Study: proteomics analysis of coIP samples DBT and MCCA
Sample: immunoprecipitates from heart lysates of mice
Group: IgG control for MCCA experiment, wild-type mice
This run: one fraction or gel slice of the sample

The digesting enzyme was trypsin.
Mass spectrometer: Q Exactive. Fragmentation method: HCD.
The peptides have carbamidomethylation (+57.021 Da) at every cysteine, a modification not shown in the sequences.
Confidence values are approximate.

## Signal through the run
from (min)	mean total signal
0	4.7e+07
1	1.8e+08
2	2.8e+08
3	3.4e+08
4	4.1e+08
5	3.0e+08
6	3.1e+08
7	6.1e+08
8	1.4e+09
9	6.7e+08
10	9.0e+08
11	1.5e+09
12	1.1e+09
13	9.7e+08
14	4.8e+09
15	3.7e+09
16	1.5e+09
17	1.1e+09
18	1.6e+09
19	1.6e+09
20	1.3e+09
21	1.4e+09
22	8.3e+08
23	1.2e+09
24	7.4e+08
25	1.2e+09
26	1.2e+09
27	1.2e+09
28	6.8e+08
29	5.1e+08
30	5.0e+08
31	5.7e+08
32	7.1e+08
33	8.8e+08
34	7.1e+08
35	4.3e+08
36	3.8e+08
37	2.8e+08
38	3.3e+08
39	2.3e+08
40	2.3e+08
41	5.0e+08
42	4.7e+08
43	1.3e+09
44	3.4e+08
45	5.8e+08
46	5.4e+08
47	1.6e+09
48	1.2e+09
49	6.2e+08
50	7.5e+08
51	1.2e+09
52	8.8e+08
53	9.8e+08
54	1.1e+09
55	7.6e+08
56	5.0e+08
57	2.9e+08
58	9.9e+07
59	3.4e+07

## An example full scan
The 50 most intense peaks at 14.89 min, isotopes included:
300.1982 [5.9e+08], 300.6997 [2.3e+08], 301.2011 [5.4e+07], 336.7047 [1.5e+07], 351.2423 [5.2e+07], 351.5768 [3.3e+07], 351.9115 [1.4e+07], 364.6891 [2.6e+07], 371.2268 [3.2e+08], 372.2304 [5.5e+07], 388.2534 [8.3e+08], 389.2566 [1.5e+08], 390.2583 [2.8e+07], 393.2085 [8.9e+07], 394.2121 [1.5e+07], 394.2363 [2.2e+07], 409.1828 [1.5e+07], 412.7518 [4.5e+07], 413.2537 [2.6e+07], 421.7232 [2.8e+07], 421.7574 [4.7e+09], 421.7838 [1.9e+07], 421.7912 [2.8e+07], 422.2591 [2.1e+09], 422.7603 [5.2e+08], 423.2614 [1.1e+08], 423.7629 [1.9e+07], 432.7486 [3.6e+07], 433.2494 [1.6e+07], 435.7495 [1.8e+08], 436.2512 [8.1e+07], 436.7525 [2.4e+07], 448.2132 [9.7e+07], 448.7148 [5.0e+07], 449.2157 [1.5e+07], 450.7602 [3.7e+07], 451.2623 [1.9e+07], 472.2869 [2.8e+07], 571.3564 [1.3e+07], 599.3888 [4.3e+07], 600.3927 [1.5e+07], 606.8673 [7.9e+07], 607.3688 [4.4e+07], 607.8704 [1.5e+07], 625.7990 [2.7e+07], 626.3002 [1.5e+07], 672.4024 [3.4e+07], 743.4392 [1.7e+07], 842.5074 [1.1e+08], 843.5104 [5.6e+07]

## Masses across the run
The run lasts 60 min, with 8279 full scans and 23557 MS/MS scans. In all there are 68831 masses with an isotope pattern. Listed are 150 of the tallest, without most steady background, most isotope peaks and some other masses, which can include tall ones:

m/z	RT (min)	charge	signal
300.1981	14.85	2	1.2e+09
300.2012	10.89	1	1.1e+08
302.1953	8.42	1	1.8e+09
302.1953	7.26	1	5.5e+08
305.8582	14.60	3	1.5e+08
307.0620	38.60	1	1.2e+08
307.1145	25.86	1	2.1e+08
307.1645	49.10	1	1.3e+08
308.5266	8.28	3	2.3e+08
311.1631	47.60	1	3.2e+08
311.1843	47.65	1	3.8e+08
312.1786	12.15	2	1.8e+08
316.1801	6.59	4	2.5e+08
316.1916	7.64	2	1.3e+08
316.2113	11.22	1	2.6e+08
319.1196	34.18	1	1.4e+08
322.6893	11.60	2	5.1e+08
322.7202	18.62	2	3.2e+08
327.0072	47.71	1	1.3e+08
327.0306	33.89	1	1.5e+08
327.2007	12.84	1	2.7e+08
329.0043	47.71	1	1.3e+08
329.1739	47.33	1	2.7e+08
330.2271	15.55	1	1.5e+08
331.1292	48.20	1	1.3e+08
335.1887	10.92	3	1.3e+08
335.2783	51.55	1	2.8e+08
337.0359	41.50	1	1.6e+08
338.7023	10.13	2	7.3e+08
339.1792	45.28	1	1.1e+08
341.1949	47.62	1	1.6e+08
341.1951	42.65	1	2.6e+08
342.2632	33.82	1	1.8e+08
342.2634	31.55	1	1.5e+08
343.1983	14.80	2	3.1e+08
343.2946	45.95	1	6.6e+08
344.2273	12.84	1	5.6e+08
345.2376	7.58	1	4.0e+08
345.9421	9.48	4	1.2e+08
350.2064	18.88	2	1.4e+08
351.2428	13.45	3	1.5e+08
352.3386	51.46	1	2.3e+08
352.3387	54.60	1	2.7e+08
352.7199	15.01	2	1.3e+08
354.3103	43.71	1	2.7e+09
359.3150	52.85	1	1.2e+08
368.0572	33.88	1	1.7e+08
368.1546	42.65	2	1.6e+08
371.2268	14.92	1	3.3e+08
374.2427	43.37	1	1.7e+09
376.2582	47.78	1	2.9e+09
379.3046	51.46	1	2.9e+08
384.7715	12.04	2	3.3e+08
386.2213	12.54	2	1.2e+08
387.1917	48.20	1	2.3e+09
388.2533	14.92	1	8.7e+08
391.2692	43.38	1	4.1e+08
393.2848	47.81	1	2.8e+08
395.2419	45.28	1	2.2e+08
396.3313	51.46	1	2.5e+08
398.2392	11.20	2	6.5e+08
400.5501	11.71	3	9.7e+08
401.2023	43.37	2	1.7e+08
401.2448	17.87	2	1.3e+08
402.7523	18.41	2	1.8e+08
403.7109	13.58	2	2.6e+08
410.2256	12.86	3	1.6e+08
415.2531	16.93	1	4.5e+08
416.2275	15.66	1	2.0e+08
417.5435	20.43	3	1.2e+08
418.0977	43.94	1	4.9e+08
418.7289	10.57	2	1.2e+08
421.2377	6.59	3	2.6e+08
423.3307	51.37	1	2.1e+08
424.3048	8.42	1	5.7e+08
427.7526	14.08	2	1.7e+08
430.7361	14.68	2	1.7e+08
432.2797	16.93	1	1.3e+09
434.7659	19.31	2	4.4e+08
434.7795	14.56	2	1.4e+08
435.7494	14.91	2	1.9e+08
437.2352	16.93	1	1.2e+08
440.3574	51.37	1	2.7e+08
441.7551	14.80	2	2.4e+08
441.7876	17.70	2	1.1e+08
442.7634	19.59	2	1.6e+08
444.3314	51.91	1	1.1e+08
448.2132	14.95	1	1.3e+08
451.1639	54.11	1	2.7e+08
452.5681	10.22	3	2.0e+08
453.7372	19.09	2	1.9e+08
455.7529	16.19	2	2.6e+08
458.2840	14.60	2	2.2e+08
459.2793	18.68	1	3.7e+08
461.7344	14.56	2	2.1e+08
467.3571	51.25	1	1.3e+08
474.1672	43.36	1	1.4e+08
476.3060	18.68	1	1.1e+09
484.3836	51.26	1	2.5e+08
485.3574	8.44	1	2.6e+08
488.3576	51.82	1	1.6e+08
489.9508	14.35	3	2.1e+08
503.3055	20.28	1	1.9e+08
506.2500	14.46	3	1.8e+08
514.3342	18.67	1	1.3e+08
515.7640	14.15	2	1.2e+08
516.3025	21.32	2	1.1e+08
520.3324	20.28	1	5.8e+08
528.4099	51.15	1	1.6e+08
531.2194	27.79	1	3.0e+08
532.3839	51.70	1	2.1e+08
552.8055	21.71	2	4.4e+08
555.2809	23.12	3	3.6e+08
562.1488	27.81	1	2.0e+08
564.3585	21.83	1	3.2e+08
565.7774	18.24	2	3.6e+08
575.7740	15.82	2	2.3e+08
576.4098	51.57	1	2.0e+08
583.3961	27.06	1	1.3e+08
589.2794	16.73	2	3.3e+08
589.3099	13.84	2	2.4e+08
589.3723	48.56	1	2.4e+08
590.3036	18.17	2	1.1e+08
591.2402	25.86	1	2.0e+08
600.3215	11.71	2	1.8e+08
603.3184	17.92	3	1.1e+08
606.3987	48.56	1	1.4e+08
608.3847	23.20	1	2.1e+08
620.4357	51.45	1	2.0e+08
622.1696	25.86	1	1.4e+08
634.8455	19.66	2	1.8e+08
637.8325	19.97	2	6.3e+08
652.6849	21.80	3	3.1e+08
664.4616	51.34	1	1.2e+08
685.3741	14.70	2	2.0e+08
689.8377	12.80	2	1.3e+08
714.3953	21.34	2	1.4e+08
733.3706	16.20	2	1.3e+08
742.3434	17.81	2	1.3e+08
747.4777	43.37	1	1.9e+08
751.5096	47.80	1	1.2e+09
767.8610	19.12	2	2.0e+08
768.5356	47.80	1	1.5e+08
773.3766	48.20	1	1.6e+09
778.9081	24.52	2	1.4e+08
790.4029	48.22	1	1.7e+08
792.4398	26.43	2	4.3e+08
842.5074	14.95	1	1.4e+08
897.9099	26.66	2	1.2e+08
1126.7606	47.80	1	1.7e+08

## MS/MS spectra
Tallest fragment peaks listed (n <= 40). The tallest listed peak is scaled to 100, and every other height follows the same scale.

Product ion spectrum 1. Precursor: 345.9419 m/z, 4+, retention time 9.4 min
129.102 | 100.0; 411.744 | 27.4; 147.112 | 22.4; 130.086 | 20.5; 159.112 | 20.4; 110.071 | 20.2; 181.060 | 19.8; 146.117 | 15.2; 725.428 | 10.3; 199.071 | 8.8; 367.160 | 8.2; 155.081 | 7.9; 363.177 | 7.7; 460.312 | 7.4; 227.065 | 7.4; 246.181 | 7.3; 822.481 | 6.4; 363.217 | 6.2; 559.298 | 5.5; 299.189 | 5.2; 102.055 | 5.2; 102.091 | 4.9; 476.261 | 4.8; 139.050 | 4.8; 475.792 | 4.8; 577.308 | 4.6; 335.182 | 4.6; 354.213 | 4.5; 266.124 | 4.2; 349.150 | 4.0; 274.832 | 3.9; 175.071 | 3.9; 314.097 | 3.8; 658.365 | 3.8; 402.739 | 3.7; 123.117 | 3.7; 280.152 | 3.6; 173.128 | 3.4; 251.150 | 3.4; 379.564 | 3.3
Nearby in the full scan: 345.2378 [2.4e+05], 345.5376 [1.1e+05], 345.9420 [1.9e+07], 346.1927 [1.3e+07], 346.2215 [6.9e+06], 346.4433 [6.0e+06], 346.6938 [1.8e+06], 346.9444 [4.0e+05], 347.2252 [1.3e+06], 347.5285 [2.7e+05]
Peptide matches:
#1 EDSVKPGAHLTVK | 0.99
Assignments:
y1	147.112
y2	246.181
y4	460.312
y5^2	299.189
y7	725.428
y7^2	363.217
y8	822.481
y8^2	411.744
y8^3	274.832
y9^2	475.792
y11^3	379.564
y1-H2O	129.102
y1-NH3	130.086
y7-H2O^2	354.213
y8-H2O^2	402.739
b2-H2O	227.065
b3-H2O	314.097
a1	102.055
internal-PG	155.081
internal-HL	251.150
internal-GAH	266.124
internal-PGAH	363.177
internal-PGAHL	476.261
internal-PGAHLT	577.308
Imm-H	110.071

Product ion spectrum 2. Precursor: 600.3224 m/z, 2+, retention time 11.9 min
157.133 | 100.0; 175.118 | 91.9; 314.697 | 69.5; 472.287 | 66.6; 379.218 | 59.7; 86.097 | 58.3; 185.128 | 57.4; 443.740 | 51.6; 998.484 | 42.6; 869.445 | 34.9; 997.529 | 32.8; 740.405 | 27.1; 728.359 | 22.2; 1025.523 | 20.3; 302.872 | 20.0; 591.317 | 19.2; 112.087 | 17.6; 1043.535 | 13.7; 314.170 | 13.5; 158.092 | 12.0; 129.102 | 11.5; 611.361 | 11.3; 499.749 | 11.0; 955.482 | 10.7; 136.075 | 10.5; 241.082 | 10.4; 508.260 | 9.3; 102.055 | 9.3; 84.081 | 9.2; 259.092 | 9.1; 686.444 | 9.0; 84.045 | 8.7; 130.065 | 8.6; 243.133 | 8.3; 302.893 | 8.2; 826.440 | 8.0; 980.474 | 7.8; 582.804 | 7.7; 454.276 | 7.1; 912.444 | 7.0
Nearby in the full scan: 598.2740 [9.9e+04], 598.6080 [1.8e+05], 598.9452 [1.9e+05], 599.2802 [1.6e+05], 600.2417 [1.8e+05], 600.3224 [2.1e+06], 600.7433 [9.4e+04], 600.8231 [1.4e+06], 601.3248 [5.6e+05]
Peptide matches:
#1 ALEEERPSLR | 0.99
Assignments:
y1	175.118
y4	472.287
y5^2	314.697
y6^2	379.218
y7^2	443.740
y8^2	508.260
b2	185.128
b3	314.170
b6	728.359
b8	912.444
b9	1025.523
y1-NH3	158.092
y4-H2O	454.276
y5-NH3	611.361
y6-NH3	740.405
y7-NH3	869.445
y8-NH3	998.484
y8-NH3^2	499.749
a2	157.133
a9	997.529
p-H2O^2	591.317
internal-EE-H2O	241.082
internal-LE	243.133
internal-EE	259.092
Imm-E-H2O	84.045
Imm-L/I	86.097
Imm-E	102.055
Imm-R-NH3	112.087

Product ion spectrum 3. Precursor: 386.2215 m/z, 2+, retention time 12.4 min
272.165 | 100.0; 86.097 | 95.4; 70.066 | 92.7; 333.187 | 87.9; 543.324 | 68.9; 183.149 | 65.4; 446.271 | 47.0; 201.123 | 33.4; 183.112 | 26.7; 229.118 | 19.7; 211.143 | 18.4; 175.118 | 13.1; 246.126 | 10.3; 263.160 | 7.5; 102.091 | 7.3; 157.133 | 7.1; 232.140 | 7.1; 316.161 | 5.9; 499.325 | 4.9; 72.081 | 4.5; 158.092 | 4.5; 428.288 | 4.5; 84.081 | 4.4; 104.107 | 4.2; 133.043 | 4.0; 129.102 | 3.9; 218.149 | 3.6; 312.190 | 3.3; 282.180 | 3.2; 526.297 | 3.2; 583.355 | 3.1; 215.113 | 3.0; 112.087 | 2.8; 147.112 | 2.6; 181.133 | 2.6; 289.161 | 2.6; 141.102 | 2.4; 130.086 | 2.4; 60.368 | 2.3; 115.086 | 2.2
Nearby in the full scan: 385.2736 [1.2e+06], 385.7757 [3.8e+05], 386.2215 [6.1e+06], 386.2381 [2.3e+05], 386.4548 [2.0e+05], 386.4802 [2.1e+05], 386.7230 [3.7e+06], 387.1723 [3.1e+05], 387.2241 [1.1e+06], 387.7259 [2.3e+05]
Peptide matches:
#1 LDPITGR | 0.95
Assignments:
y1	175.118
y2	232.140
y3	333.187
y4	446.271
y5	543.324
y5^2	272.165
b2	229.118
y1-NH3	158.092
y2-NH3	215.113
y3-NH3	316.161
y5-NH3	526.297
y5-H2O^2	263.160
a2	201.123
internal-PI-CO	183.149
internal-PI	211.143
internal-PIT	312.190
Imm-P	70.066
Imm-L/I	86.097
Imm-R-NH3	112.087

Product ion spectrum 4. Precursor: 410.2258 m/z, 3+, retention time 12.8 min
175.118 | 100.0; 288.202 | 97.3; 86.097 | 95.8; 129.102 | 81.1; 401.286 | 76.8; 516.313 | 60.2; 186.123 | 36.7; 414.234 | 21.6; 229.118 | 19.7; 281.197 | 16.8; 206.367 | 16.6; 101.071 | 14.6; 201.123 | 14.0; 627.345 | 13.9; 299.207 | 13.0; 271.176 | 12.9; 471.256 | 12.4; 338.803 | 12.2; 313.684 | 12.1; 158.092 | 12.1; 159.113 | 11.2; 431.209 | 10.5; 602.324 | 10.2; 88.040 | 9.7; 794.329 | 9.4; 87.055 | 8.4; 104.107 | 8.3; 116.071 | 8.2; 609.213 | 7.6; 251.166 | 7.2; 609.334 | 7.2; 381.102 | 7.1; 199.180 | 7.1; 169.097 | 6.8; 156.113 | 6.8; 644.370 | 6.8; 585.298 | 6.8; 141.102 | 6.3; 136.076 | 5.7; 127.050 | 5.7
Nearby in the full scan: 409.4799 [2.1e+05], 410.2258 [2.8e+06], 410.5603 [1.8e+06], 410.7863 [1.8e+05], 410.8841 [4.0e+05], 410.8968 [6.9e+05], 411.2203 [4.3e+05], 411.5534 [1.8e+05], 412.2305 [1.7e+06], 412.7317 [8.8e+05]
Peptide matches:
#1 GKLDGNQDLIR | 0.99
Assignments:
y1	175.118
y2	288.202
y3	401.286
y4	516.313
y5	644.370
b2	186.123
b3	299.207
b4	414.234
b5	471.256
b6	585.298
y1-NH3	158.092
y2-NH3	271.176
y5-NH3	627.345
y5-H2O^2	313.684
b2-NH3	169.097
b3-H2O	281.197
b3-H2O^2	141.102
internal-LD-CO	201.123
internal-LD	229.118
Imm-L/I	86.097
Imm-N	87.055
Imm-D	88.040
Imm-Q	101.071

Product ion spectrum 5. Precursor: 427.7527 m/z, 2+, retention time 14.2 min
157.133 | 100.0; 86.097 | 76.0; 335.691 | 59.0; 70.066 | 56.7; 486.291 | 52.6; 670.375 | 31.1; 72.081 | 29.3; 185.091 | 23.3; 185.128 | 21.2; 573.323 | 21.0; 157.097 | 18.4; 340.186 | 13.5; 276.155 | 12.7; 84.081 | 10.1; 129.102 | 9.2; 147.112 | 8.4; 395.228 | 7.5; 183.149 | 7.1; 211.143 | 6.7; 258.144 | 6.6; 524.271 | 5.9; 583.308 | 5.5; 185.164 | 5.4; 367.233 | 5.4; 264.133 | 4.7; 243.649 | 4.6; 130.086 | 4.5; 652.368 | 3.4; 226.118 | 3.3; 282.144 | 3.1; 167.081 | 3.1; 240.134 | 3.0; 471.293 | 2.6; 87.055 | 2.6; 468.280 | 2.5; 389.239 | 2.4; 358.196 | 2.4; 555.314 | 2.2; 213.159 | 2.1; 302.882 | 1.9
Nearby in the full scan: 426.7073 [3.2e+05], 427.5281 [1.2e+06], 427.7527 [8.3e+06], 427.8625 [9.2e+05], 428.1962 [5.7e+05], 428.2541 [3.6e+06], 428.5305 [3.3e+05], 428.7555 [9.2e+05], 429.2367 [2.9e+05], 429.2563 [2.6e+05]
Peptide matches:
#1 ALPSPIEK | 0.99
Assignments:
y1	147.112
y2	276.155
y3	389.239
y4	486.291
y4^2	243.649
y5	573.323
y6	670.375
y6^2	335.691
b2	185.128
y1-H2O	129.102
y1-NH3	130.086
y2-H2O	258.144
y4-H2O	468.280
y5-H2O	555.314
y6-H2O	652.368
a2	157.133
internal-PS-CO	157.097
internal-PS-H2O	167.081
internal-LP-CO	183.149
internal-PS	185.091
internal-LP	211.143
internal-PSP-H2O	264.133
internal-PSP	282.144
internal-PIE	340.186
internal-LPSP	395.228
internal-PSPIE	524.271
Imm-P	70.066
Imm-K-NH3	84.081
Imm-L/I	86.097

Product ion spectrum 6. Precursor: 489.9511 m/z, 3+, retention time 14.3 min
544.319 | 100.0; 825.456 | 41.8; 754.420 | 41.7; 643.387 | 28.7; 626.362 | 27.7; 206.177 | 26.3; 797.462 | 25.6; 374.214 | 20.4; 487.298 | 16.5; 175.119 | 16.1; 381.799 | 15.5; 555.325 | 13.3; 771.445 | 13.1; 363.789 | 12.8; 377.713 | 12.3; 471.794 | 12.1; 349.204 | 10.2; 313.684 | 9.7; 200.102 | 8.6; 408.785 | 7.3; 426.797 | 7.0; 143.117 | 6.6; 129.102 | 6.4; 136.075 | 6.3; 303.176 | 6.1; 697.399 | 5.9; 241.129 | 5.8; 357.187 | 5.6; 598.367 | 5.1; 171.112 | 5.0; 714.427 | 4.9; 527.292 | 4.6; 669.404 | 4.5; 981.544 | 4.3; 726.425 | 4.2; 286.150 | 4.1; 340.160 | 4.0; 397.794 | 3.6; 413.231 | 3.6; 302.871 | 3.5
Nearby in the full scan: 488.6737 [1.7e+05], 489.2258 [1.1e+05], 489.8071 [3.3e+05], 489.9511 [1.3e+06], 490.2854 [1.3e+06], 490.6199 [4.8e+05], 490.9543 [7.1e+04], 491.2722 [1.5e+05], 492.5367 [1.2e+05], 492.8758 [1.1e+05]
Peptide matches:
#1 TRPTVAAGAVGLAQR | 0.99
Assignments:
y1	175.119
y2	303.176
y3	374.214
y4	487.298
y5	544.319
y6	643.387
y7	714.427
y8	771.445
b5	555.325
b6	626.362
b6^2	313.684
b7	697.399
b7^2	349.204
b8	754.420
b8^2	377.713
b9	825.456
b9^2	413.231
b11	981.544
y2-NH3	286.150
y3-NH3	357.187
y5-NH3	527.292
b2-NH3	241.129
a6	598.367
a7	669.404
a8	726.425
a9	797.462
internal-VA-CO	143.117
internal-VA	171.112
internal-AQ	200.102

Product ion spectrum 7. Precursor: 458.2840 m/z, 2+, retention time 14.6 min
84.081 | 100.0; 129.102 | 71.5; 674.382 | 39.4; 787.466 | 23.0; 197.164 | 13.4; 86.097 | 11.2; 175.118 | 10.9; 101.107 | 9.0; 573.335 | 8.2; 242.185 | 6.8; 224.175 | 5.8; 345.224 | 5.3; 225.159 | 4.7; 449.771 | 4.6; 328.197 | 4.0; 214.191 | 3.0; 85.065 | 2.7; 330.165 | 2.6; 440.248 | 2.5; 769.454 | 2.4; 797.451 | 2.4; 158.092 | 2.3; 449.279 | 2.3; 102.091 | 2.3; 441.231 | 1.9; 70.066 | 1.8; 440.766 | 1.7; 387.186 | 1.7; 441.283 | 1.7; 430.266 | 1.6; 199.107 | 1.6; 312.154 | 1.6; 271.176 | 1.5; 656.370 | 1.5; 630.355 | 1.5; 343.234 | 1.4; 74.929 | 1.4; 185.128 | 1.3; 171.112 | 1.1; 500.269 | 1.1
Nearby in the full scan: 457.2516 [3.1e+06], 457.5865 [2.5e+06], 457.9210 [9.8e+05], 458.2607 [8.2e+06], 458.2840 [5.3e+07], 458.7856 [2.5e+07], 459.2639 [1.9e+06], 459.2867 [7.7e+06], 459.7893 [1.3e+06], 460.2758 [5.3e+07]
Peptide matches:
#1 KLTDIGIR | 0.99
Assignments:
y1	175.118
y3	345.224
y5	573.335
y6	674.382
y7	787.466
b2	242.185
b3	343.234
y1-NH3	158.092
y2-NH3	271.176
y3-NH3	328.197
y4-NH3	441.283
y6-H2O	656.370
y7-H2O	769.454
b2-H2O	224.175
b2-NH3	225.159
b4-H2O	440.248
b4-NH3	441.231
a1	101.107
a2	214.191
p-H2O^2	449.279
p-NH3^2	449.771
internal-IG	171.112
internal-LTD-H2O	312.154
internal-LTD	330.165
internal-TDIG	387.186
Imm-K-NH3	84.081
Imm-L/I	86.097

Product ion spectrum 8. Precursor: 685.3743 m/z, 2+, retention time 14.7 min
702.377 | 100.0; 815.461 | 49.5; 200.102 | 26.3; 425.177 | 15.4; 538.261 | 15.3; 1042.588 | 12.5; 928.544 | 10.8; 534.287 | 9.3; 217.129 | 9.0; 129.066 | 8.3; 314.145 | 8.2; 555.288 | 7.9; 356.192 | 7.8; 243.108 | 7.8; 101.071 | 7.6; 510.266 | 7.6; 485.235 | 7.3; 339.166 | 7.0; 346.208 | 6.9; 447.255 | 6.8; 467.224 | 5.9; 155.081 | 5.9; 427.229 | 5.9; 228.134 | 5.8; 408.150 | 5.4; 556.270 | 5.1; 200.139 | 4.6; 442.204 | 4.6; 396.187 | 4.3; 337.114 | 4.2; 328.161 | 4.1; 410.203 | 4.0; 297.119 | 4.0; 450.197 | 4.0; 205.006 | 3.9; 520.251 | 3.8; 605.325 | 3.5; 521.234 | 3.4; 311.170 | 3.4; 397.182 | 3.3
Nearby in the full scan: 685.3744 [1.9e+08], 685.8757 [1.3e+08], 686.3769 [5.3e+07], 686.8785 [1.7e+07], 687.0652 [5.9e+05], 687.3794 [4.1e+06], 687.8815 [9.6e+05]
Peptide matches:
#1 GAAQNIIPASTGAAK | 0.99
Assignments:
y4	346.208
y5	447.255
y6	534.287
y7	605.325
y8	702.377
y9	815.461
y10	928.544
y11	1042.588
b2	129.066
b3	200.102
b4	328.161
b5	442.204
b6	555.288
y2-H2O	200.139
b5-NH3	425.177
b6-NH3	538.261
a2	101.071
internal-NI	228.134
internal-QN	243.108
internal-AQN	314.145
internal-QNI	356.192
internal-AQNI	427.229
internal-PASTGA	485.235

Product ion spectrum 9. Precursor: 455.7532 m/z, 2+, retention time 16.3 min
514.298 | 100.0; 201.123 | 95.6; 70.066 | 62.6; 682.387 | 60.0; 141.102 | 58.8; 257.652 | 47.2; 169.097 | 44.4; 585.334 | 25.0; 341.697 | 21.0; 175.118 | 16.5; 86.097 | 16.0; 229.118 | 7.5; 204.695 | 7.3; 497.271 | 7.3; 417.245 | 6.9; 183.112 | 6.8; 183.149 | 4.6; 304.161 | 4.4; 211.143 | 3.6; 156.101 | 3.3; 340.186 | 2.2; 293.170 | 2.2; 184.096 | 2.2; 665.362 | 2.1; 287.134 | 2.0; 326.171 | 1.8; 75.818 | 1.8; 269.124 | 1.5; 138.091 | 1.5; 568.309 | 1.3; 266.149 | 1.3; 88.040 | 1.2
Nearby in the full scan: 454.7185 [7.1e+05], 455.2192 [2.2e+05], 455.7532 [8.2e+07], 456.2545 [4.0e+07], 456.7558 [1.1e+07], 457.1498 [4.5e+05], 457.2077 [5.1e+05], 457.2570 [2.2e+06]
Peptide matches:
#1 DLPAPIER | 0.99
Assignments:
y1	175.118
y2	304.161
y3	417.245
y4	514.298
y4^2	257.652
y5	585.334
y5^2	293.170
y6	682.387
y6^2	341.697
b2	229.118
b3	326.171
y2-NH3	287.134
y4-NH3	497.271
y5-NH3	568.309
y6-NH3	665.362
a1	88.040
a2	201.123
internal-PA-CO	141.102
internal-PA	169.097
internal-LP-CO	183.149
internal-LP	211.143
internal-PAP	266.149
internal-PIE	340.186
Imm-P	70.066
Imm-L/I	86.097

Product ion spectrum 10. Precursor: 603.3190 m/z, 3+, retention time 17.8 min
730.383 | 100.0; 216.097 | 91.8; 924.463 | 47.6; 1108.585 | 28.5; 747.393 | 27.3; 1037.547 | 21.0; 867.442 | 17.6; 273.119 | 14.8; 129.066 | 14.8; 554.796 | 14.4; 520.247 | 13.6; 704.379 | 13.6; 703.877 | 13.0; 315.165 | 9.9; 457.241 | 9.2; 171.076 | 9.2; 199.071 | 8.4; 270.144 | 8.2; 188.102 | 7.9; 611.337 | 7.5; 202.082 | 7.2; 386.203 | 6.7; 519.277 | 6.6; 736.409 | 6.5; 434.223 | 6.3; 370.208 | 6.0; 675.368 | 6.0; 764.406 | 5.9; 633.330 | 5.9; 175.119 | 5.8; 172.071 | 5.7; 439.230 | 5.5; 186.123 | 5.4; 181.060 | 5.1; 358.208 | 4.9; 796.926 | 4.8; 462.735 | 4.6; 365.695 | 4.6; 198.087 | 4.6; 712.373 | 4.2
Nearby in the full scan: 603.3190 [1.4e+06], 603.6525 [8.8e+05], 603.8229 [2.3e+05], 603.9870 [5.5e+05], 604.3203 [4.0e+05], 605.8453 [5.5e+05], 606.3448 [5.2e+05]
Peptide matches:
#1 TNVSGGAIALGHPLGGSGSR | 0.99
Assignments:
y1	175.119
y6	520.247
y7	633.330
y8	730.383
y8^2	365.695
y9	867.442
y9^2	434.223
y10	924.463
y10^2	462.735
y11	1037.547
y11^2	519.277
y12	1108.585
y12^2	554.796
y13^2	611.337
y15^2	675.368
y16^2	703.877
y17^2	747.393
y18^2	796.926
b2	216.097
b3	315.165
y8-H2O	712.373
b2-H2O	198.087
b2-NH3	199.071
a2	188.102
internal-GA	129.066
internal-SGG	202.082
internal-SGGA	273.119
y16^2 isotope	704.379

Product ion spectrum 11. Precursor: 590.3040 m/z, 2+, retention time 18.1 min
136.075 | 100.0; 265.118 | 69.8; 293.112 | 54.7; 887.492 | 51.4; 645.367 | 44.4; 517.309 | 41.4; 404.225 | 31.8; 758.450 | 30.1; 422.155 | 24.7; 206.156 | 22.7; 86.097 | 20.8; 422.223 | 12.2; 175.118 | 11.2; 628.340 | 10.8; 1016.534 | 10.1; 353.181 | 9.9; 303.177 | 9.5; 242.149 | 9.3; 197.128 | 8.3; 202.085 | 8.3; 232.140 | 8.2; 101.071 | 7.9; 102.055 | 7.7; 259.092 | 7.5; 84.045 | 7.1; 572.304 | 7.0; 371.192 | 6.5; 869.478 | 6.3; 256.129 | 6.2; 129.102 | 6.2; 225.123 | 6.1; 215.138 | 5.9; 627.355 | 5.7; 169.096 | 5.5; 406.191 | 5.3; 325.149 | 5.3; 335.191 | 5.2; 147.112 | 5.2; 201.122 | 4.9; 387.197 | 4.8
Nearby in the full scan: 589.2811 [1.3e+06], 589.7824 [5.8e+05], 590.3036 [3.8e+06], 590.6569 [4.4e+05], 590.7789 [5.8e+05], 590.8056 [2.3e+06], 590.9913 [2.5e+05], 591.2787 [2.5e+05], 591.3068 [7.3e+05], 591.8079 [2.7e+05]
Peptide matches:
#1 YEELQITAGR | 0.99
Assignments:
y1	175.118
y2	232.140
y3	303.177
y4	404.225
y5	517.309
y6	645.367
y7	758.450
y8	887.492
y9	1016.534
b2	293.112
b3	422.155
y4-NH3	387.197
y6-H2O	627.355
y6-NH3	628.340
y8-H2O	869.478
a2	265.118
internal-IT-H2O	197.128
internal-IT	215.138
internal-LQ	242.149
internal-EE	259.092
internal-ELQ-H2O	353.181
internal-ELQ	371.192
Imm-E-H2O	84.045
Imm-L/I	86.097
Imm-Q	101.071
Imm-E	102.055
Imm-Y	136.075

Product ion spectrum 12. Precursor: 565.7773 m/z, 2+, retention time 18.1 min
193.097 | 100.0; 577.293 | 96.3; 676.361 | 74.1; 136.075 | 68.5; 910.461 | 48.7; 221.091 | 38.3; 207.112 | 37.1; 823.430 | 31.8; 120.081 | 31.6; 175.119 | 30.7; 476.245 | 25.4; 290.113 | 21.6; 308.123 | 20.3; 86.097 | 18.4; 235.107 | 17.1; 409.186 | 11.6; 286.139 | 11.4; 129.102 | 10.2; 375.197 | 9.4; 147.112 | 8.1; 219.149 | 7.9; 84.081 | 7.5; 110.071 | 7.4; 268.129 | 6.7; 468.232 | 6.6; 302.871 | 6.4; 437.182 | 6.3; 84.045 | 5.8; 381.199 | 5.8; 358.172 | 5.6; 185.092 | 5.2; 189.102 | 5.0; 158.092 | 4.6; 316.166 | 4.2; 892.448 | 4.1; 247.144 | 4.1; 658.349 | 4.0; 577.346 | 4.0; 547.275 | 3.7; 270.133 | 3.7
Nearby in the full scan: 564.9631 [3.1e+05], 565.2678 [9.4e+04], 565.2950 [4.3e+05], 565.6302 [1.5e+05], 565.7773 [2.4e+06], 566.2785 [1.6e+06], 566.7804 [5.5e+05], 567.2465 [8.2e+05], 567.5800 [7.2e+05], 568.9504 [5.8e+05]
Peptide matches:
#1 GYSFVTTAER | 0.99
Assignments:
y1	175.119
y3	375.197
y4	476.245
y5	577.293
y6	676.361
y7	823.430
y8	910.461
b2	221.091
b3	308.123
y1-NH3	158.092
y3-NH3	358.172
y6-H2O	658.349
y8-H2O	892.448
b3-H2O	290.113
b4-H2O	437.182
a2	193.097
internal-SF-CO	207.112
internal-FV-CO	219.149
internal-SF	235.107
internal-FV	247.144
Imm-E-H2O	84.045
Imm-F	120.081
Imm-Y	136.075

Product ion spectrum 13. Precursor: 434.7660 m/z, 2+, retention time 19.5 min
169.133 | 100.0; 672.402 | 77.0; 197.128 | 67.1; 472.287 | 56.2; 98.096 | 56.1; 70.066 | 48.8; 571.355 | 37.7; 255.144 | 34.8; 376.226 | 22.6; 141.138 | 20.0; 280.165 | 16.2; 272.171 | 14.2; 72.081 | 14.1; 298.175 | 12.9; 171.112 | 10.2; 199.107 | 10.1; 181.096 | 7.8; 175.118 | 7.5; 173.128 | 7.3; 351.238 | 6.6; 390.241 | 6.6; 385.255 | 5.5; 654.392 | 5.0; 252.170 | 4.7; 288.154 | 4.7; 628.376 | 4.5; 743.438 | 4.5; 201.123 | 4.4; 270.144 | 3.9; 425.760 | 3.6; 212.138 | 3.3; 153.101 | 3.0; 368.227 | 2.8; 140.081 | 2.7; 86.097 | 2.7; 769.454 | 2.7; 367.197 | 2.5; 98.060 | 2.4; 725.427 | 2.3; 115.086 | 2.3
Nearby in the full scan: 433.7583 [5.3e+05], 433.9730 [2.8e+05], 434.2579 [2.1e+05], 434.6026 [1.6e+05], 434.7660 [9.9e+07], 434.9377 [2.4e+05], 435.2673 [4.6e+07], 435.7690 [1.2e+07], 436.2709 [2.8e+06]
Peptide matches:
#1 (+26)-VATVSLPR | 0.85
Assignments:
y1	175.118
y2	272.171
y3	385.255
y4	472.287
y5	571.355
y6	672.402
y7	743.438
b2	197.128
b3	298.175
y2-NH3	255.144
y3-NH3	368.227
y6-H2O	654.392
y7-H2O	725.427
b3-H2O	280.165
a1	98.096
a2	169.133
p-H2O^2	425.760
internal-TV-CO	173.128
internal-TV	201.123
internal-TVS-H2O	270.144
internal-TVS	288.154
Imm-P	70.066
Imm-V	72.081
Imm-L/I	86.097

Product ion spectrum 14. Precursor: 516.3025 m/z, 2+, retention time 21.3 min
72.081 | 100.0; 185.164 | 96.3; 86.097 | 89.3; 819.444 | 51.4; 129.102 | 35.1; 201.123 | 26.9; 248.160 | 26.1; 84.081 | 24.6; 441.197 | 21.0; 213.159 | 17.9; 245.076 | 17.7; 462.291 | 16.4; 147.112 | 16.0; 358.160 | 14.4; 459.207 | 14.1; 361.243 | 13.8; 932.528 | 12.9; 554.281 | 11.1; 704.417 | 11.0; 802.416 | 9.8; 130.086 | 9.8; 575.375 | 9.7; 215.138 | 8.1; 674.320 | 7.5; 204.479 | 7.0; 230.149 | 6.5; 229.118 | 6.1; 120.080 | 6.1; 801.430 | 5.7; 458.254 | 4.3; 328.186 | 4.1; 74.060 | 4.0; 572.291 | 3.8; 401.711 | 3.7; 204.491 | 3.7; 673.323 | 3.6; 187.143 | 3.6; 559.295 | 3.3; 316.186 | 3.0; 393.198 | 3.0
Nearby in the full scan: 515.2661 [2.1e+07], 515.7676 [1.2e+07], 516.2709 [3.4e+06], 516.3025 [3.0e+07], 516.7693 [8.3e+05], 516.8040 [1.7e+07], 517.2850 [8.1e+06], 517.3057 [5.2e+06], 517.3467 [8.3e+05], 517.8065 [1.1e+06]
Peptide matches:
#1 VLDELTLTK | 0.99
Assignments:
y1	147.112
y2	248.160
y3	361.243
y4	462.291
y5	575.375
y6	704.417
y7	819.444
y8	932.528
b2	213.159
b3	328.186
y1-H2O	129.102
y1-NH3	130.086
y2-H2O	230.149
y7-H2O	801.430
y7-NH3	802.416
y7-NH3^2	401.711
y8-NH3^2	458.254
a2	185.164
internal-LT-CO	187.143
internal-LD-CO	201.123
internal-LT	215.138
internal-LD	229.118
internal-DE	245.076
internal-TLT	316.186
internal-LDE	358.160
internal-DELT	459.207
Imm-V	72.081
Imm-T	74.060
Imm-K-NH3	84.081
Imm-L/I	86.097

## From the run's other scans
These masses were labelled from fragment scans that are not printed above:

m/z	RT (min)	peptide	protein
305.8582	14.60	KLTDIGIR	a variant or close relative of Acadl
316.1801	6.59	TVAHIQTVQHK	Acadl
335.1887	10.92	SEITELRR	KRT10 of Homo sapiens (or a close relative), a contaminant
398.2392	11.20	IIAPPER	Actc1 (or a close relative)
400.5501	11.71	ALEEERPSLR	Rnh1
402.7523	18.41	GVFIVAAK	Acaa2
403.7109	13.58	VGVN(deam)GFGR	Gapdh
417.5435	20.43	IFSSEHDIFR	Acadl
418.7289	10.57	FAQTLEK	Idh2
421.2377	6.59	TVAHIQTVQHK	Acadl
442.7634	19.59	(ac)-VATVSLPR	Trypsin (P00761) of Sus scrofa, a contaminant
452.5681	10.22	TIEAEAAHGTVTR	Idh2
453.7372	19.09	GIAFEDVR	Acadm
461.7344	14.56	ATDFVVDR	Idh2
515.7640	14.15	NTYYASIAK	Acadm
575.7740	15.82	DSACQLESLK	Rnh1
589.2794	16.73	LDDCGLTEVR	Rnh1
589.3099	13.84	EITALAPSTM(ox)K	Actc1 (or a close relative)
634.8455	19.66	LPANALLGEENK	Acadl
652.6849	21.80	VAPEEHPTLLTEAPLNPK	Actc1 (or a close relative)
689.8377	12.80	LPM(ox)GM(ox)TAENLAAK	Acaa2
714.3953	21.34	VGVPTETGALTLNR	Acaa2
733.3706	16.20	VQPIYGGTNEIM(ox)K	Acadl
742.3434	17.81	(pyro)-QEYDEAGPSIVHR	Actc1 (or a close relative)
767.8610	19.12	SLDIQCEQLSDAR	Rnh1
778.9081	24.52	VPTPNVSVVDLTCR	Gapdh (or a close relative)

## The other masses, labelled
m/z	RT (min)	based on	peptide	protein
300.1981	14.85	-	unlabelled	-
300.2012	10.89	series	probably a PEG-type polymer or detergent, in a series with steps of C2H4O	-
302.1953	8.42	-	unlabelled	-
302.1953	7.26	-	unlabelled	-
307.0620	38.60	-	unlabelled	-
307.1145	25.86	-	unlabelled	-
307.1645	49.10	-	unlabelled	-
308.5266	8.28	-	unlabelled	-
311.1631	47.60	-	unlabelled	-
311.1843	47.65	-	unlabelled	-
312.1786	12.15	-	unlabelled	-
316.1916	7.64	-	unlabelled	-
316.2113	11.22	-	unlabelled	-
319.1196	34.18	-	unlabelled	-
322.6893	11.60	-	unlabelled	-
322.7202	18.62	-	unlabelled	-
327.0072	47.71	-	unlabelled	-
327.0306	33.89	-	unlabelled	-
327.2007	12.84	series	probably a PEG-type polymer or detergent, in a series with steps of C2H4O	-
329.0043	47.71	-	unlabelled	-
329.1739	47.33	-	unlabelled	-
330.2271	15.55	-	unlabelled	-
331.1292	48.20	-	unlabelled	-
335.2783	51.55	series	probably a PEG-type polymer or detergent, in a series with steps of C2H4O	-
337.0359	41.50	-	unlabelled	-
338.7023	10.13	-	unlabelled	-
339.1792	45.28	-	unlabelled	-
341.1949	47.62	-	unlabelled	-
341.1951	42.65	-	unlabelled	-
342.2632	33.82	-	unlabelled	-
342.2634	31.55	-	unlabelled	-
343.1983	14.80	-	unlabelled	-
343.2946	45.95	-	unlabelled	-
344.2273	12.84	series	probably a PEG-type polymer or detergent, in a series with steps of C2H4O	-
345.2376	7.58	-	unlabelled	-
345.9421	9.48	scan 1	EDSVKPGAHLTVK	Hnrnpa3
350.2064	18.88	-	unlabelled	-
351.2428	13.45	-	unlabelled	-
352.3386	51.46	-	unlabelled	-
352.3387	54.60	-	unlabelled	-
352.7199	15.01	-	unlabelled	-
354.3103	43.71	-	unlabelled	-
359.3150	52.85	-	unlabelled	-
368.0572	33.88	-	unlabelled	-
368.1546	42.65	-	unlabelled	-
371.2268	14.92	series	probably a PEG-type polymer or detergent, in a series with steps of C2H4O	-
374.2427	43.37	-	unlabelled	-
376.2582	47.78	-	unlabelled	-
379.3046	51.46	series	probably a PEG-type polymer or detergent, in a series with steps of C2H4O	-
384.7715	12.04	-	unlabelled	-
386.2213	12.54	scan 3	LDPITGR	Hnrnpd
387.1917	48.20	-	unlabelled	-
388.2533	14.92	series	probably a PEG-type polymer or detergent, in a series with steps of C2H4O	-
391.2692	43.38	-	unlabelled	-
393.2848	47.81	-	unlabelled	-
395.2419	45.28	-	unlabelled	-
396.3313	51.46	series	probably a PEG-type polymer or detergent, in a series with steps of C2H4O	-
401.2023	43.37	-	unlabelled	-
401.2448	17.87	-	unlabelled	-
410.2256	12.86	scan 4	GKLDGNQDLIR	Idh2
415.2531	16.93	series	probably a PEG-type polymer or detergent, in a series with steps of C2H4O	-
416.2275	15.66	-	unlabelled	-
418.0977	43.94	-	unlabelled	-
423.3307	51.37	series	probably a PEG-type polymer or detergent, in a series with steps of C2H4O	-
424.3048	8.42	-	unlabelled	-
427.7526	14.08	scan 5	ALPSPIEK	Ig-like domain-containing protein (Q9D8L4)
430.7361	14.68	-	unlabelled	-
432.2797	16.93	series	probably a PEG-type polymer or detergent, in a series with steps of C2H4O	-
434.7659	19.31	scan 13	(+26)-VATVSLPR	Trypsin (P00761) of Sus scrofa, a contaminant
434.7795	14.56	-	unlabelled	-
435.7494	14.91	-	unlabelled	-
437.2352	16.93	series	probably a PEG-type polymer or detergent, in a series with steps of C2H4O	-
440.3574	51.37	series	probably a PEG-type polymer or detergent, in a series with steps of C2H4O	-
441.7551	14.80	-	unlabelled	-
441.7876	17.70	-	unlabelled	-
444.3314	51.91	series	probably a PEG-type polymer or detergent, in a series with steps of C2H4O	-
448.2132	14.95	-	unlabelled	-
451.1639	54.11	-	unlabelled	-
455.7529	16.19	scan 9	DLPAPIER	Ighg2a (or a close relative)
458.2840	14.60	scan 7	KLTDIGIR	a variant or close relative of Acadl
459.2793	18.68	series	probably a PEG-type polymer or detergent, in a series with steps of C2H4O	-
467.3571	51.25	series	probably a PEG-type polymer or detergent, in a series with steps of C2H4O	-
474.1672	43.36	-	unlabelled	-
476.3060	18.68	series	probably a PEG-type polymer or detergent, in a series with steps of C2H4O	-
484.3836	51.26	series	probably a PEG-type polymer or detergent, in a series with steps of C2H4O	-
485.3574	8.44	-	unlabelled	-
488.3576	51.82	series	probably a PEG-type polymer or detergent, in a series with steps of C2H4O	-
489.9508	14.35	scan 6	TRPTVAAGAVGLAQR	Acadm
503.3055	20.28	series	probably a PEG-type polymer or detergent, in a series with steps of C2H4O	-
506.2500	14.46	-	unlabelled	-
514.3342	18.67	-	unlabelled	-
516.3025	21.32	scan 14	VLDELTLTK	KRT10 of Homo sapiens (or a close relative), a contaminant
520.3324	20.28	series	probably a PEG-type polymer or detergent, in a series with steps of C2H4O	-
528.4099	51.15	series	probably a PEG-type polymer or detergent, in a series with steps of C2H4O	-
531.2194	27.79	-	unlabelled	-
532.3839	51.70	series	probably a PEG-type polymer or detergent, in a series with steps of C2H4O	-
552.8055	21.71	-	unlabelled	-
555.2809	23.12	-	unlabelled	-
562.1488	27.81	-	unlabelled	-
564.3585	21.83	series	probably a PEG-type polymer or detergent, in a series with steps of C2H4O	-
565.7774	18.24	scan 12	GYSFVTTAER	Actc1 (or a close relative)
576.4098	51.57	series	probably a PEG-type polymer or detergent, in a series with steps of C2H4O	-
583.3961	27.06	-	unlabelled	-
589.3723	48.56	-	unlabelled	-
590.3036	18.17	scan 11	YEELQITAGR	KRT1 of Homo sapiens (or a close relative), a contaminant
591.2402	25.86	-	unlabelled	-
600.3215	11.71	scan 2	ALEEERPSLR	Rnh1
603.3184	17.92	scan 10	TNVSGGAIALGHPLGGSGSR	Acaa2
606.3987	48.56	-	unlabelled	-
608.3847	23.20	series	probably a PEG-type polymer or detergent, in a series with steps of C2H4O	-
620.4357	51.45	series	probably a PEG-type polymer or detergent, in a series with steps of C2H4O	-
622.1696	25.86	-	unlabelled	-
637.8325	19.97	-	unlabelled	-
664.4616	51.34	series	probably a PEG-type polymer or detergent, in a series with steps of C2H4O	-
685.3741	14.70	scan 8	GAAQNIIPASTGAAK	Gapdh
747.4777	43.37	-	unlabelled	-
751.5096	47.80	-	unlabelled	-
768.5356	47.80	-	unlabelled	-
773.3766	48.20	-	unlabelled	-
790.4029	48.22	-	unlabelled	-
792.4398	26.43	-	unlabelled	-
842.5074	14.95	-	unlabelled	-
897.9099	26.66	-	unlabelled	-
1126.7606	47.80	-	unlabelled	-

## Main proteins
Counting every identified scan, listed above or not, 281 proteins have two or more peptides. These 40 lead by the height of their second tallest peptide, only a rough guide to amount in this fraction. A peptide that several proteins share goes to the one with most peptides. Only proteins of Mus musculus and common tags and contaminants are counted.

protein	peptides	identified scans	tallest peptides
Actin, alpha cardiac muscle 1 (Actc1, P68033) (or a close relative)	32	140	6.5e+08 3.6e+08 3.1e+08
Ribonuclease inhibitor (Rnh1, Q91VI7)	16	66	9.7e+08 3.3e+08 3.2e+08
Glyceraldehyde-3-phosphate dehydrogenase (Gapdh, P16858)	34	121	3.5e+08 2.6e+08 2.0e+08
Long-chain specific acyl-CoA dehydrogenase, mitochondrial (Acadl, P51174)	30	155	2.6e+08 2.2e+08 1.8e+08
Isocitrate dehydrogenase [NADP], mitochondrial (Idh2, P54071)	31	89	2.1e+08 2.0e+08 1.6e+08
Immunoglobulin heavy constant gamma 2A (Ighg2a, P01865) (or a close relative)	22	87	2.6e+08 2.0e+08 8.6e+07
Medium-chain specific acyl-CoA dehydrogenase, mitochondrial (Acadm, P45952)	23	89	2.1e+08 1.9e+08 1.2e+08
3-ketoacyl-CoA thiolase, mitochondrial (Acaa2, Q8BWT1)	33	104	1.8e+08 1.4e+08 1.3e+08
Keratin, type I cytoskeletal 10 (KRT10, P13645, Homo sapiens), a common contaminant	39	92	2.1e+08 1.3e+08 1.1e+08
Heterogeneous nuclear ribonucleoprotein D0 (Hnrnpd, Q60668)	22	57	1.2e+08 1.1e+08 8.1e+07
Keratin, type II cytoskeletal 1 (KRT1, P04264, Homo sapiens), a common contaminant	40	114	1.1e+08 9.9e+07 9.3e+07
Trypsin (P00761, Sus scrofa), a common contaminant	10	90	4.9e+09 9.6e+07 1.5e+07
Heterogeneous nuclear ribonucleoproteins A2/B1 (Hnrnpa2b1, O88569)	29	83	9.9e+07 7.5e+07 6.8e+07
Cytochrome b-c1 complex subunit 2, mitochondrial (Uqcrc2, Q9DB77)	22	84	1.0e+08 7.2e+07 7.1e+07
Electron transfer flavoprotein subunit alpha, mitochondrial (Etfa, Q99LC5)	19	41	8.4e+07 6.4e+07 4.7e+07
Keratin, type I cytoskeletal 9 (KRT9, P35527, Homo sapiens), a common contaminant	27	55	2.5e+08 5.8e+07 2.6e+07
Acetyl-CoA acetyltransferase, mitochondrial (Acat1, Q8QZT1)	25	57	5.5e+07 5.4e+07 5.3e+07
ADP/ATP translocase 1 (Slc25a4, P48962)	19	34	5.7e+07 5.1e+07 2.7e+07
Trifunctional enzyme subunit beta, mitochondrial (Hadhb, Q99JY0)	26	47	5.0e+07 4.7e+07 2.9e+07
Keratin, type II cytoskeletal 2 epidermal (KRT2, P35908, Homo sapiens), a common contaminant	29	38	4.8e+07 4.7e+07 2.3e+07
Heterogeneous nuclear ribonucleoprotein A/B (Hnrnpab, Q99020)	15	39	6.5e+07 4.5e+07 3.3e+07
Heterogeneous nuclear ribonucleoprotein A3 (Hnrnpa3, Q8BG05)	30	78	1.2e+08 4.3e+07 4.2e+07
Elongation factor Tu, mitochondrial (Tufm, Q8BFR5)	25	54	5.8e+07 3.5e+07 3.3e+07
Ig-like domain-containing protein (Q9D8L4)	12	30	1.7e+08 3.3e+07 1.6e+07
Igk protein (Igk, Q58EU8)	14	26	3.6e+07 2.9e+07 1.3e+07
Isocitrate dehydrogenase [NAD] subunit, mitochondrial (Idh3b, Q91VA7)	17	36	5.0e+07 2.8e+07 2.1e+07
Succinate--CoA ligase [ADP-forming] subunit beta, mitochondrial (Sucla2, Q9Z2I9)	25	38	2.9e+07 2.6e+07 2.3e+07
Heterogeneous nuclear ribonucleoprotein H3 (Hnrnph3, D3Z3N4)	9	17	5.5e+07 2.5e+07 2.3e+07
Keratin, type I cytoskeletal 14 (KRT14, P02533, Homo sapiens), a common contaminant	22	36	3.0e+07 2.2e+07 1.5e+07
Tropomyosin alpha-1 chain (Tpm1, P58771)	33	53	4.5e+07 2.1e+07 1.5e+07
Heterogeneous nuclear ribonucleoproteins C1/C2 (Hnrnpc, Q9Z204)	17	30	2.6e+07 1.9e+07 1.5e+07
Cytochrome b-c1 complex subunit 1, mitochondrial (Uqcrc1, Q9CZ13)	16	23	2.1e+07 1.9e+07 1.4e+07
Small ribosomal subunit protein mS22 (Mrps22, Q9CXW2)	20	36	1.8e+07 1.8e+07 1.4e+07
Nucleolysin TIAR (Tial1, P70318)	14	22	2.9e+07 1.8e+07 8.2e+06
Small ribosomal subunit protein mS27 (Mrps27, Q8BK72)	18	24	2.5e+07 1.7e+07 1.5e+07
Igh protein (Igh, Q6PJA7)	11	16	2.3e+07 1.6e+07 1.2e+07
Beta-enolase (Eno3, P21550)	16	26	1.6e+07 1.5e+07 8.8e+06
Ighg protein (Ighg, Q91Z05)	9	26	2.5e+07 1.5e+07 9.4e+06
Pyruvate dehydrogenase E1 component subunit alpha, somatic form, mitochondrial (Pdha1, P35486)	17	25	1.7e+07 1.3e+07 8.1e+06
Heterogeneous nuclear ribonucleoprotein A1 (Hnrnpa1, P49312)	12	18	2.6e+07 1.3e+07 1.0e+07